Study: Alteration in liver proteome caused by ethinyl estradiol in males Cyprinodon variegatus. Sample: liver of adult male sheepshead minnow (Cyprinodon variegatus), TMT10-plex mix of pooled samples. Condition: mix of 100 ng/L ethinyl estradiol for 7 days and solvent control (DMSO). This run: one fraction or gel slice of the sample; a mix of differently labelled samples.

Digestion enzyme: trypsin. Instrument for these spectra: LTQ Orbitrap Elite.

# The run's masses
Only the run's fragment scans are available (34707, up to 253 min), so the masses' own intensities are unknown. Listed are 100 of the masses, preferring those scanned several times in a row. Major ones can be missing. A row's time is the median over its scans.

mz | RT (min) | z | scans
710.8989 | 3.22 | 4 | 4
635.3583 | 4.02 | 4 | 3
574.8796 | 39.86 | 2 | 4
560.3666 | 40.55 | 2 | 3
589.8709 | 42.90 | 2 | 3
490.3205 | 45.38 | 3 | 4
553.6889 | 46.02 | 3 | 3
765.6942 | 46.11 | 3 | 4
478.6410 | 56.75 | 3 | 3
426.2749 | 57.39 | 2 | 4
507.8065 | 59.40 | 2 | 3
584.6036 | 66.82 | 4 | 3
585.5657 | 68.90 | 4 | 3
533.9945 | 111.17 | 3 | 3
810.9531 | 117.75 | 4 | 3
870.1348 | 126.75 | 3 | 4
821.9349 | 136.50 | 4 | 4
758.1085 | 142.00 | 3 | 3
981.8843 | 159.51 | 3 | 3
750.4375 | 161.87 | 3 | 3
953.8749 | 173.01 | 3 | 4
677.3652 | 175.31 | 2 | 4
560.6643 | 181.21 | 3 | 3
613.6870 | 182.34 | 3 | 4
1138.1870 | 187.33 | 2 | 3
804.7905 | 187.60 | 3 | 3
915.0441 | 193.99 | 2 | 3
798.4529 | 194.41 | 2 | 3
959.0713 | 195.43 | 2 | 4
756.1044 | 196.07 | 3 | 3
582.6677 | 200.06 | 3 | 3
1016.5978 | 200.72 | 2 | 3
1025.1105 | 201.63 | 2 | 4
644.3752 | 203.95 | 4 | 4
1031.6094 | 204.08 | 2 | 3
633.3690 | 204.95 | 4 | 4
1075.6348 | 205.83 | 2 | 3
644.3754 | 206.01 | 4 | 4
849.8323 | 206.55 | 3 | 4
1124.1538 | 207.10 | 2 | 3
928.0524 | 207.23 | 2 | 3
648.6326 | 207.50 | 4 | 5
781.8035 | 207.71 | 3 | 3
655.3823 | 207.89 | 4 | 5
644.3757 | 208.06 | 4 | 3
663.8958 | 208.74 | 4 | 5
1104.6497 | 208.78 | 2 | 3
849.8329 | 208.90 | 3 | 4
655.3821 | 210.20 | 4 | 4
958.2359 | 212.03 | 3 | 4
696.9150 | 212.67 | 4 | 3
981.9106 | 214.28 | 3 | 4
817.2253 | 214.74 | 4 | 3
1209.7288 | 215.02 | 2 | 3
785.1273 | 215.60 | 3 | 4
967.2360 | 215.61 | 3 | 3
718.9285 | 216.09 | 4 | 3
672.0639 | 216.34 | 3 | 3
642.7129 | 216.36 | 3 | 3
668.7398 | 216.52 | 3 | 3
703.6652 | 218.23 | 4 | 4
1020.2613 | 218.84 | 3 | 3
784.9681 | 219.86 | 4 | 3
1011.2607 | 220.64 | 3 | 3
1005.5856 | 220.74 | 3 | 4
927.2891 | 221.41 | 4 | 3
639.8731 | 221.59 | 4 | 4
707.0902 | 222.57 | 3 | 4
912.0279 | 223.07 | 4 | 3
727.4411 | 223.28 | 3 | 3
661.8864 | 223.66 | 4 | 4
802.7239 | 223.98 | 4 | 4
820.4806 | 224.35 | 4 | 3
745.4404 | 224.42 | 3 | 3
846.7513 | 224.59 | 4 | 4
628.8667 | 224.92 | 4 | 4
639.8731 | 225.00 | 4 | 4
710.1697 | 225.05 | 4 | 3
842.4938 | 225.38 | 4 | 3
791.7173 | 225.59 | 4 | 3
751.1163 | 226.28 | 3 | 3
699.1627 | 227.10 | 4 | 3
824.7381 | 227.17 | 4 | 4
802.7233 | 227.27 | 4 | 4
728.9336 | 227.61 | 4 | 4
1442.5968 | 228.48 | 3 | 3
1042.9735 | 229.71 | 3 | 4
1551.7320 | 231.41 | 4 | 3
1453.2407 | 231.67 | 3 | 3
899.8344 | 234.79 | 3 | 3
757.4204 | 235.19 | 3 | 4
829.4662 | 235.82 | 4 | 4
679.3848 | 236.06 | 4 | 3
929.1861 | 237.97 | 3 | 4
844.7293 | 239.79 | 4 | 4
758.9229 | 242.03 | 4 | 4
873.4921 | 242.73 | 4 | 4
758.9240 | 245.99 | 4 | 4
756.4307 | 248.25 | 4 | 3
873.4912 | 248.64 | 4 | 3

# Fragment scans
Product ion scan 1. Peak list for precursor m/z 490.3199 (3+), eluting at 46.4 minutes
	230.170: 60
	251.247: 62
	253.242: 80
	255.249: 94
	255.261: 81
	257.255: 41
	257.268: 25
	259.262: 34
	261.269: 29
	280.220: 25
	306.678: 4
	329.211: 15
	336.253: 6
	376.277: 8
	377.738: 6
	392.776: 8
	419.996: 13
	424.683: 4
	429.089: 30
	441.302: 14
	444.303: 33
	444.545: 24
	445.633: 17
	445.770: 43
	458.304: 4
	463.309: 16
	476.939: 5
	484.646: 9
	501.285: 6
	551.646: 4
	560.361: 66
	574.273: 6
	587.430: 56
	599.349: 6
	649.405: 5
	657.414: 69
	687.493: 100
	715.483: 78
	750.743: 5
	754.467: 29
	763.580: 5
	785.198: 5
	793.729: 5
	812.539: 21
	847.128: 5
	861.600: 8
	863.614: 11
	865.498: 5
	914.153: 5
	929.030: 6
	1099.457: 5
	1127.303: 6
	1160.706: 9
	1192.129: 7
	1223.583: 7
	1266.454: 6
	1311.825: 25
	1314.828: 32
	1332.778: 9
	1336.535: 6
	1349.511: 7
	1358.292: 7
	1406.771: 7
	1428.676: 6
Assignments: 376.277 is y1 +K[+229.1629], 463.309 is y2 +S, 560.361 is y3 +P, 657.414 is y4 +P, 329.211 is y4 2+, 754.467 is y5 +P, 377.738 is y5 2+, 587.430 is b1 +[+229.1629]-K[+229.1629], 715.483 is b2 +Q, 812.539 is b3 +P, 865.498 is y6-NH3, 687.493 is a2, 484.646 is prec-NH3 3+, 230.170 is cleaved tag
Hits: {"[+229.1629]-K[+229.1629]QPPPSK[+229.1629]": "99%"}
Source protein: Heterochromatin protein 1-binding protein 3 (A0A3Q2GM78)

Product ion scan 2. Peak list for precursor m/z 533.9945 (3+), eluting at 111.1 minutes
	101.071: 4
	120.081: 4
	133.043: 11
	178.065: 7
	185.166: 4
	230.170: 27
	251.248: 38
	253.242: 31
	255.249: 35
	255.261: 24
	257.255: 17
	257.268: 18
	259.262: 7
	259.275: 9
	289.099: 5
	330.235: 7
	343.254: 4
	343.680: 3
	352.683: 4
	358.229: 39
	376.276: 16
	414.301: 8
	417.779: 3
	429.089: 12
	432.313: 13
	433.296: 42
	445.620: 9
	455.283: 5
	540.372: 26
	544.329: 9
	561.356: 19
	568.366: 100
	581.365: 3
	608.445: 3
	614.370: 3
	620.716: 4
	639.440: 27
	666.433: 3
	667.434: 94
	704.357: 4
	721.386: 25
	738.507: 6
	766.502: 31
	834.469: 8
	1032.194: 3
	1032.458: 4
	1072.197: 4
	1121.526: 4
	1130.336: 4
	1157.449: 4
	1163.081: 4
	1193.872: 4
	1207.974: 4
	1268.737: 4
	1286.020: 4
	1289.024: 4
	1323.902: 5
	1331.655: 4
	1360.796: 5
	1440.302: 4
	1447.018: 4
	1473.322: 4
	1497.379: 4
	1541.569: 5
Assignments: 376.276 is y1 +K[+229.1629], 433.296 is y2 +G, 561.356 is y3 +Q, 721.386 is y4 +C[+57.0215], 834.469 is y5 +I, 358.229 is b2 +[+229.1629]-GA, 455.283 is b3 +P, 568.366 is b4 +L, 667.434 is b5 +V, 766.502 is b6 +V, 544.329 is y3-NH3, 704.357 is y4-NH3, 352.683 is y4-NH3 2+, 330.235 is a2, 540.372 is a4, 639.440 is a5, 738.507 is a6, 289.099 is internal C[+57.0215]Q, 101.071 is immonium Q, 133.043 is immonium C(cam), 230.170 is cleaved tag
Hits: {"[+229.1629]-GAPLVVIC[+57.0215]QGK[+229.1629]": "99%"}
Source protein: Dihydropyrimidinase like 3 (A0A3Q2FHQ8)

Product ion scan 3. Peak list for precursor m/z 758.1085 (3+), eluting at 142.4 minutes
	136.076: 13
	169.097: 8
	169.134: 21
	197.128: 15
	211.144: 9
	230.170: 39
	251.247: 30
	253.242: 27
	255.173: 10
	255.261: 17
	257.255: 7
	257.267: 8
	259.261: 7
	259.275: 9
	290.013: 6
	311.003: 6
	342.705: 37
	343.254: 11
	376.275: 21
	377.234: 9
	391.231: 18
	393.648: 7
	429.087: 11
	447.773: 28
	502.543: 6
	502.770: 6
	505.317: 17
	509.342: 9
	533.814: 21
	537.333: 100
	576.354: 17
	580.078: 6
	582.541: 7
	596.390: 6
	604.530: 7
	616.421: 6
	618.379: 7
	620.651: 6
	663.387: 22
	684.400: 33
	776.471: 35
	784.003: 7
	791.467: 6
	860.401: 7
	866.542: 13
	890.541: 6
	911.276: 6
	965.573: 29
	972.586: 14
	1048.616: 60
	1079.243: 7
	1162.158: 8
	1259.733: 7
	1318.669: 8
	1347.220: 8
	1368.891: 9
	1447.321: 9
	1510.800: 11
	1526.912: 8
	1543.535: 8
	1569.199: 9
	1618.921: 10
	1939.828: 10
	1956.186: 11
Assignments: 376.275 is y1 +K[+229.1629], 505.317 is y2 +E, 576.354 is y3 +A, 663.387 is y4 +S, 776.471 is y5 +I, 972.586 is y7 +PV, 343.254 is b1 +[+229.1629]-I, 537.333 is b2 +H[+57.0215], 684.400 is b3 +F, 342.705 is b3 2+, 391.231 is b4 2+ +P, 447.773 is b5 2+ +L, 965.573 is b6 +A, 533.814 is b7 2+ +T, 1048.616 is b7-H2O, 509.342 is a2, 169.097 is internal AP, 169.134 is internal PV-CO, 197.128 is internal PV, 211.144 is internal PL, 136.076 is immonium Y, 230.170 is cleaved tag
Hits: {"[+229.1629]-IH[+57.0215]FPLATYAPVISAEK[+229.1629]": "90%"}
Source protein: Tubulin alpha chain (A0A3Q2CGU9)

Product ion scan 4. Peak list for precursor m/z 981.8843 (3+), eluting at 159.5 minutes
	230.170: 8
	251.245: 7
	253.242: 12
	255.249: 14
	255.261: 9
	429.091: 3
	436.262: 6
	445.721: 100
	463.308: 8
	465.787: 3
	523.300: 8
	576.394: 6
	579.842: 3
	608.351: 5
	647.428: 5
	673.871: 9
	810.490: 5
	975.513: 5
Assignments: 463.308 is y2 +SK[+229.1629], 576.394 is y3 +I, 647.428 is y4 +A, 810.490 is y5 +Y, 465.787 is b4 2+, 523.300 is b5 2+ +D, 579.842 is b6 2+ +L, 608.351 is b7 2+ +G, 673.871 is b8 2+ +M, 975.513 is b14 2+, 230.170 is cleaved tag
Hits: {"[+229.1629]-LDK[+229.1629]DDLGMITSSQSLAYAISK[+229.1629]": "99%"}
Source protein: Solute carrier family 37 member 4a (A0A3Q2CRZ8)

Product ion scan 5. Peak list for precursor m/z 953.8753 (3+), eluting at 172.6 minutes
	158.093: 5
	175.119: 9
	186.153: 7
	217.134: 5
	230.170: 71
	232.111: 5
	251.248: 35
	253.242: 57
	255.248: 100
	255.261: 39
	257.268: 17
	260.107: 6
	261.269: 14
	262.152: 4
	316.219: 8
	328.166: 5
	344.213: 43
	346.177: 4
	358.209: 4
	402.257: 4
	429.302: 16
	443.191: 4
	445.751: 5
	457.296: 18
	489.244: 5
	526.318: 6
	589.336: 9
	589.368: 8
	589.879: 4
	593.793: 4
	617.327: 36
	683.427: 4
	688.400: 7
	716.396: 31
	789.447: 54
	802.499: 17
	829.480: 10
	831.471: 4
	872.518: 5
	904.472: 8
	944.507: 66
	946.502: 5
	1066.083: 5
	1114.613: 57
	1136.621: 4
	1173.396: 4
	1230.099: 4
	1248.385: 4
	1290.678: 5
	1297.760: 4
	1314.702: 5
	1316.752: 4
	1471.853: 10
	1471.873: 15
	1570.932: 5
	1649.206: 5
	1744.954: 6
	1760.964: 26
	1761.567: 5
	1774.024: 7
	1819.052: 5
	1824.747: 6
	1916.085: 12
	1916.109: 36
Assignments: 175.119 is y1 +R, 262.152 is y2 +S, 589.368 is y5 +TIL, 789.447 is y7 +AE, 904.472 is y8 +D, 1114.613 is y10 +PL, 1471.873 is y11 +K[+229.1629], 1570.932 is y12 +V, 1819.052 is y14 +FT, 1916.109 is y15 +P, 344.213 is b1 +[+229.1629]-N, 457.296 is b2 +I, 617.327 is b3 +C[+57.0215], 716.396 is b4 +V, 829.480 is b5 +I, 944.507 is b6 +D, 158.093 is y1-NH3, 358.209 is y3-NH3, 316.219 is a1, 429.302 is a2, 589.336 is a3, 688.400 is a4, 232.111 is internal C[+57.0215]V-CO, 260.107 is internal C[+57.0215]V, 328.166 is internal PFT-H2O, 346.177 is internal PFT, 683.427 is internal K[+229.1629]PLD, 802.499 is internal PFTVK[+229.1629], 230.170 is cleaved tag
Hits: {"[+229.1629]-NIC[+57.0215]VIDPFTVK[+229.1629]PLDAETILSR": "99%"}
Source protein: Transketolase (A0A3Q2CQS2)

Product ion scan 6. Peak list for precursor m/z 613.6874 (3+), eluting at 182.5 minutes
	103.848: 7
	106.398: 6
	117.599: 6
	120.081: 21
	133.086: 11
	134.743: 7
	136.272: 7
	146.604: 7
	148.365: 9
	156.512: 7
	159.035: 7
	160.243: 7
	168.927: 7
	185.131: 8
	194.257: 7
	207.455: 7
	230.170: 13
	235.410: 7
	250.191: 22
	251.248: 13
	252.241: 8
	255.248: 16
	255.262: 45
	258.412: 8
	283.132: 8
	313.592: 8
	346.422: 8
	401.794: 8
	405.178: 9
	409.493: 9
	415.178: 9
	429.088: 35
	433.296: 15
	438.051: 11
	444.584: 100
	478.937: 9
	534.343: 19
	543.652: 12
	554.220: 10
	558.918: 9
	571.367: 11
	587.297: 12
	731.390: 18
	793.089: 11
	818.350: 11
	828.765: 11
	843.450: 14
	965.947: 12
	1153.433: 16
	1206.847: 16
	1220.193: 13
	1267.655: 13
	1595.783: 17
Assignments: 433.296 is y2 +GK[+229.1629], 534.343 is y3 +T, 571.367 is b3 +[+229.1629]-IID, 731.390 is b4 +C[+57.0215], 120.081 is immonium F, 230.170 is cleaved tag
Hits: {"[+229.1629]-IIDC[+57.0215]LFNTVTGK[+229.1629]": "90%"}
Source protein: UDP-glucose 6-dehydrogenase (A0A3Q2DVF3)

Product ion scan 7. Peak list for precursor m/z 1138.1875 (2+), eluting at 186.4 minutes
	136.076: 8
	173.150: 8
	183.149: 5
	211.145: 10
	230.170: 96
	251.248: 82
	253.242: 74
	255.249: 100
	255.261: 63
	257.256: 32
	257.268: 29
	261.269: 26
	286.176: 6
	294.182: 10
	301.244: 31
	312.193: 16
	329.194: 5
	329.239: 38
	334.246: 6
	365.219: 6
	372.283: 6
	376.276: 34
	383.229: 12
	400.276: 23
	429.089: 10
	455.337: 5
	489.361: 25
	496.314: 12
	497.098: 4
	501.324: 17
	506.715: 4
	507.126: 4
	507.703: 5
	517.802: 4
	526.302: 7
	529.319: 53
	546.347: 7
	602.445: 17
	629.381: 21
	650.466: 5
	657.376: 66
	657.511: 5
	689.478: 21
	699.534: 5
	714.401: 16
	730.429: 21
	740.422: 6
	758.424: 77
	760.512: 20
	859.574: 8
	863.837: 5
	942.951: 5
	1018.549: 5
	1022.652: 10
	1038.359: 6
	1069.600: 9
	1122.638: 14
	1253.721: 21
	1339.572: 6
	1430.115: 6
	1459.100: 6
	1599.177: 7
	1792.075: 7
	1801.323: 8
Assignments: 376.276 is y1 +K[+229.1629], 489.361 is y2 +I, 602.445 is y3 +L, 689.478 is y4 +S, 760.512 is y5 +A, 859.574 is y6 +V, 1022.652 is y7 +Y, 329.239 is b1 +[+229.1629]-V, 400.276 is b2 +A, 529.319 is b3 +E, 657.376 is b4 +Q, 758.424 is b5 +T, 1069.600 is b8 +PLT, 1253.721 is b10 +AL, 740.422 is b5-H2O, 1122.638 is b9-H2O, 301.244 is a1, 372.283 is a2, 501.324 is a3, 629.381 is a4, 730.429 is a5, 286.176 is internal LTA, 294.182 is internal TPL-H2O, 312.193 is internal TPL, 383.229 is internal PLTA, 496.314 is internal PLTAL, 136.076 is immonium Y, 230.170 is cleaved tag
Hits: {"[+229.1629]-VAEQTPLTALYVASLIK[+229.1629]": "99%"}
Source protein: aldehyde dehydrogenase (NAD(+)) (A0A3Q2D3U8)

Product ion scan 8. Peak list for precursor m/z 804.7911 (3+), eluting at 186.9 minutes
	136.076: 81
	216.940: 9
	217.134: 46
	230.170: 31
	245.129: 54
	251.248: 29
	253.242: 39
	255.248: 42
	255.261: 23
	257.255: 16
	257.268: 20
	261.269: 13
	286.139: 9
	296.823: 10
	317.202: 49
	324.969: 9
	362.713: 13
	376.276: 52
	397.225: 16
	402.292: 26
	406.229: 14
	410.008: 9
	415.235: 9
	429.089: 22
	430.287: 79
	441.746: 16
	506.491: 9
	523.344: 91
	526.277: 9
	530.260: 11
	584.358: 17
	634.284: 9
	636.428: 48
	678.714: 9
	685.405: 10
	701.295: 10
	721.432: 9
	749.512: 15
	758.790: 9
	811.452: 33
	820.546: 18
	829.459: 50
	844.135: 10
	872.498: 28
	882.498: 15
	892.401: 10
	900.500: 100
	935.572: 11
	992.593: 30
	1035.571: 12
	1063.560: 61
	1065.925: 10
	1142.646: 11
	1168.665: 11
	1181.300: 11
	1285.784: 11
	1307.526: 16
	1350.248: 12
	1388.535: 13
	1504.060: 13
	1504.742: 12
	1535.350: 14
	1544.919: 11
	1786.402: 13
Assignments: 376.276 is y1 +K[+229.1629], 523.344 is y2 +F, 636.428 is y3 +L, 749.512 is y4 +L, 820.546 is y5 +A, 935.572 is y6 +D, 992.593 is y7 +G, 317.202 is b1 +[+229.1629]-S, 430.287 is b2 +I, 584.358 is b4 +PG, 685.405 is b5 +T, 829.459 is b7 +GS, 900.500 is b8 +A, 1063.560 is b9 +Y, 811.452 is b7-H2O, 882.498 is b8-H2O, 402.292 is a2, 872.498 is a8, 1035.571 is a9, 217.134 is internal PF-CO, 245.129 is internal PF, 286.139 is internal IGD, 415.235 is internal PFIG, 530.260 is internal PFIGD, 136.076 is immonium Y, 230.170 is cleaved tag
Hits: {"[+229.1629]-SIPGTGSAYPFIGDALLFK[+229.1629]": "99%"}
Source protein: Cytochrome P450 4V2 (A0A3Q2E6G6)

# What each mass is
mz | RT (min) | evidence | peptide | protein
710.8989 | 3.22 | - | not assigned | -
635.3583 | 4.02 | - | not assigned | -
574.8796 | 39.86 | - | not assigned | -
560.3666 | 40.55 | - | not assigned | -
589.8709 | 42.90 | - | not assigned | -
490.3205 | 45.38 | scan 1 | [+229.1629]-K[+229.1629]QPPPSK[+229.1629] | Heterochromatin protein 1-binding protein 3 (A0A3Q2GM78)
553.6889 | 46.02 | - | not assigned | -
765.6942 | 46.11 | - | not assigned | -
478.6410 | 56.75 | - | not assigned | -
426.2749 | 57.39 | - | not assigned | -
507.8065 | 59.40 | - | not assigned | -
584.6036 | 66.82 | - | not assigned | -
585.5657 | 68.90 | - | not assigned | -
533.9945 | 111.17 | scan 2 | [+229.1629]-GAPLVVIC[+57.0215]QGK[+229.1629] | Dihydropyrimidinase like 3 (A0A3Q2FHQ8)
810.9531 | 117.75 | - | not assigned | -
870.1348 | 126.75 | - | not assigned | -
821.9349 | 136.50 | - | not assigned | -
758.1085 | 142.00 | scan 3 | [+229.1629]-IH[+57.0215]FPLATYAPVISAEK[+229.1629] | Tubulin alpha chain (A0A3Q2CGU9)
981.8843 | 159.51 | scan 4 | [+229.1629]-LDK[+229.1629]DDLGMITSSQSLAYAISK[+229.1629] | Solute carrier family 37 member 4a (A0A3Q2CRZ8)
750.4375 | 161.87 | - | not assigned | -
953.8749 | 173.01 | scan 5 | [+229.1629]-NIC[+57.0215]VIDPFTVK[+229.1629]PLDAETILSR | Transketolase (A0A3Q2CQS2)
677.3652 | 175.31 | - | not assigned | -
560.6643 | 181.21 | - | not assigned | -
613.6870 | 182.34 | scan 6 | [+229.1629]-IIDC[+57.0215]LFNTVTGK[+229.1629] | UDP-glucose 6-dehydrogenase (A0A3Q2DVF3)
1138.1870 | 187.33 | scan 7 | [+229.1629]-VAEQTPLTALYVASLIK[+229.1629] | aldehyde dehydrogenase (NAD(+)) (A0A3Q2D3U8)
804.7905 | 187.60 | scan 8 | [+229.1629]-SIPGTGSAYPFIGDALLFK[+229.1629] | Cytochrome P450 4V2 (A0A3Q2E6G6)
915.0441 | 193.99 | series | probably a PEG-type polymer or detergent, one of a series 44.026 Da apart in neutral mass | -
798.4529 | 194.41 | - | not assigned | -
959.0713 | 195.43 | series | probably a PEG-type polymer or detergent, one of a series 44.026 Da apart in neutral mass | -
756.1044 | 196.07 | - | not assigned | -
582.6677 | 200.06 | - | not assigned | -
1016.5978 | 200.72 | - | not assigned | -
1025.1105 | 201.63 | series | probably a PEG-type polymer or detergent, one of a series 44.026 Da apart in neutral mass | -
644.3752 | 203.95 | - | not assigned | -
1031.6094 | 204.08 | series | probably a PEG-type polymer or detergent, one of a series 44.026 Da apart in neutral mass | -
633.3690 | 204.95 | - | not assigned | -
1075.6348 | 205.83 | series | probably a PEG-type polymer or detergent, one of a series 44.026 Da apart in neutral mass | -
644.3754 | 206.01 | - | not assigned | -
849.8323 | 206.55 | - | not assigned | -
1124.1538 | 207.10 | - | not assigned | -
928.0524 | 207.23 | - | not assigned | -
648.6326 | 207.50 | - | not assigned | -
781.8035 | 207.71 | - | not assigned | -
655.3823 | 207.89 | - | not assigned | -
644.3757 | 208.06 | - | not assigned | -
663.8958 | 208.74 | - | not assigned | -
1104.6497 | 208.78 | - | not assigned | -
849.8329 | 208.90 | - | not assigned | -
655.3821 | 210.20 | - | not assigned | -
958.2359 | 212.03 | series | probably a PEG-type polymer or detergent, one of a series 44.026 Da apart in neutral mass | -
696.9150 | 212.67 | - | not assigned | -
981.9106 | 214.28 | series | probably a PEG-type polymer or detergent, one of a series 44.026 Da apart in neutral mass | -
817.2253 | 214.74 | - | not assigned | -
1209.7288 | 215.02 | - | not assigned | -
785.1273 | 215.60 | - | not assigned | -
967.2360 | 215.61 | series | probably a PEG-type polymer or detergent, one of a series 44.026 Da apart in neutral mass | -
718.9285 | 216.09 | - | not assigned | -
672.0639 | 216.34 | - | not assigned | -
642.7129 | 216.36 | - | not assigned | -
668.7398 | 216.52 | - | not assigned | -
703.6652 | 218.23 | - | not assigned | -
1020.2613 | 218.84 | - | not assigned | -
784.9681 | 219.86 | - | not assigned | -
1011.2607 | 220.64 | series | probably a PEG-type polymer or detergent, one of a series 44.026 Da apart in neutral mass | -
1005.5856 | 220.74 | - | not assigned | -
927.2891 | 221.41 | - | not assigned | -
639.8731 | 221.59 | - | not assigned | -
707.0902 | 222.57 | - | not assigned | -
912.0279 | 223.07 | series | probably a PEG-type polymer or detergent, one of a series 44.026 Da apart in neutral mass | -
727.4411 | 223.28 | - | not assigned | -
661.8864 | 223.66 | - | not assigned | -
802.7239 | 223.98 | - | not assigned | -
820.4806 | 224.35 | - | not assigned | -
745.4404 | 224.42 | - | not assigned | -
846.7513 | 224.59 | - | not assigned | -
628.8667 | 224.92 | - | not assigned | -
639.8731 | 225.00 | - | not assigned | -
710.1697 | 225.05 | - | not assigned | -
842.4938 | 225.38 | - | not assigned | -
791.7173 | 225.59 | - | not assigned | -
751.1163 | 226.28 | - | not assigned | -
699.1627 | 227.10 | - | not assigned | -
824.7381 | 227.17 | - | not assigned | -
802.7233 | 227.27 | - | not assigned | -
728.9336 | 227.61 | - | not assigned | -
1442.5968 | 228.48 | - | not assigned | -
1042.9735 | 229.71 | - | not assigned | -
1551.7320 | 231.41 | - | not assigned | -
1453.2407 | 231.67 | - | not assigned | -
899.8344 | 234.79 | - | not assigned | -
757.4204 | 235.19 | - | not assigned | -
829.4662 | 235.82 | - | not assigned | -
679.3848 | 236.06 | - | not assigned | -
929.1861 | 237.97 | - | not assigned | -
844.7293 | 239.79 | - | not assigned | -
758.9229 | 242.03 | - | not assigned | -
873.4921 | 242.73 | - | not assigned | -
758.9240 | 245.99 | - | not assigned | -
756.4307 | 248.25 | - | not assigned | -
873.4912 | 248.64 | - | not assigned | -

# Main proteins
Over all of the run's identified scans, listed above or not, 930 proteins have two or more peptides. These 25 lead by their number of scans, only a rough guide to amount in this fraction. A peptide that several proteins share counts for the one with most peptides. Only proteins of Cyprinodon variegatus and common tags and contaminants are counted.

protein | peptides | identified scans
Fatty acid-binding protein, liver-type (A0A3Q2GN34) | 18 | 210
phosphoenolpyruvate carboxykinase (GTP) (A0A3Q2FEZ2) | 34 | 63
Glyceraldehyde-3-phosphate dehydrogenase (A0A3Q2G876) | 28 | 62
Elongation factor 1-alpha (A0A3Q2EEE5) | 27 | 52
Hemoglobin subunit epsilon 1 (A0A3Q2D152) | 17 | 51
Fructose-bisphosphate aldolase (A0A3Q2GRH8) | 31 | 45
Peroxiredoxin-6 (A0A3Q2E494) | 13 | 38
Alanine--glyoxylate aminotransferase 2, mitochondrial (A0A3Q2D6X2) | 17 | 34
Hemoglobin subunit alpha-A (A0A3Q2D3G2) | 12 | 34
Fructose-1,6-bisphosphatase 1 (A0A3Q2C6C7) | 13 | 32
Eukaryotic translation elongation factor 2 (A0A3Q2CGD0) | 20 | 31
Cystathionine gamma-lyase (A0A3Q2CUV2) | 14 | 29
Actin gamma 1 (ACTG1, A0A3Q2CCN4) | 13 | 29
Pyruvate carboxylase (A0A3Q2FYH2) | 19 | 28
Tubulin alpha chain (A0A3Q2CGU9) | 12 | 27
Hemoglobin subunit alpha-B-like (A0A3Q2FW46) | 9 | 26
Complement C3-like (A0A3Q2EAS2) | 18 | 25
Dimethylglycine dehydrogenase, mitochondrial (A0A3Q2CYX2) | 14 | 25
L-lactate dehydrogenase (A0A3Q2GQM8) | 13 | 25
Alanine--glyoxylate aminotransferase (A0A3Q2FHK7) | 12 | 25
Betaine--homocysteine S-methyltransferase 1-like (A0A3Q2CU16) | 16 | 24
Hemoglobin subunit epsilon 1 (A0A3Q2GKV3) | 12 | 24
Alpha-1,4 glucan phosphorylase (A0A3Q2CIL7) | 19 | 23
ADP/ATP translocase (A0A3Q2DA65) | 18 | 23
Methylmalonate-semialdehyde/malonate-semialdehyde dehydrogenase [acylating], mitochondrial (A0A3Q2EJU0) | 15 | 23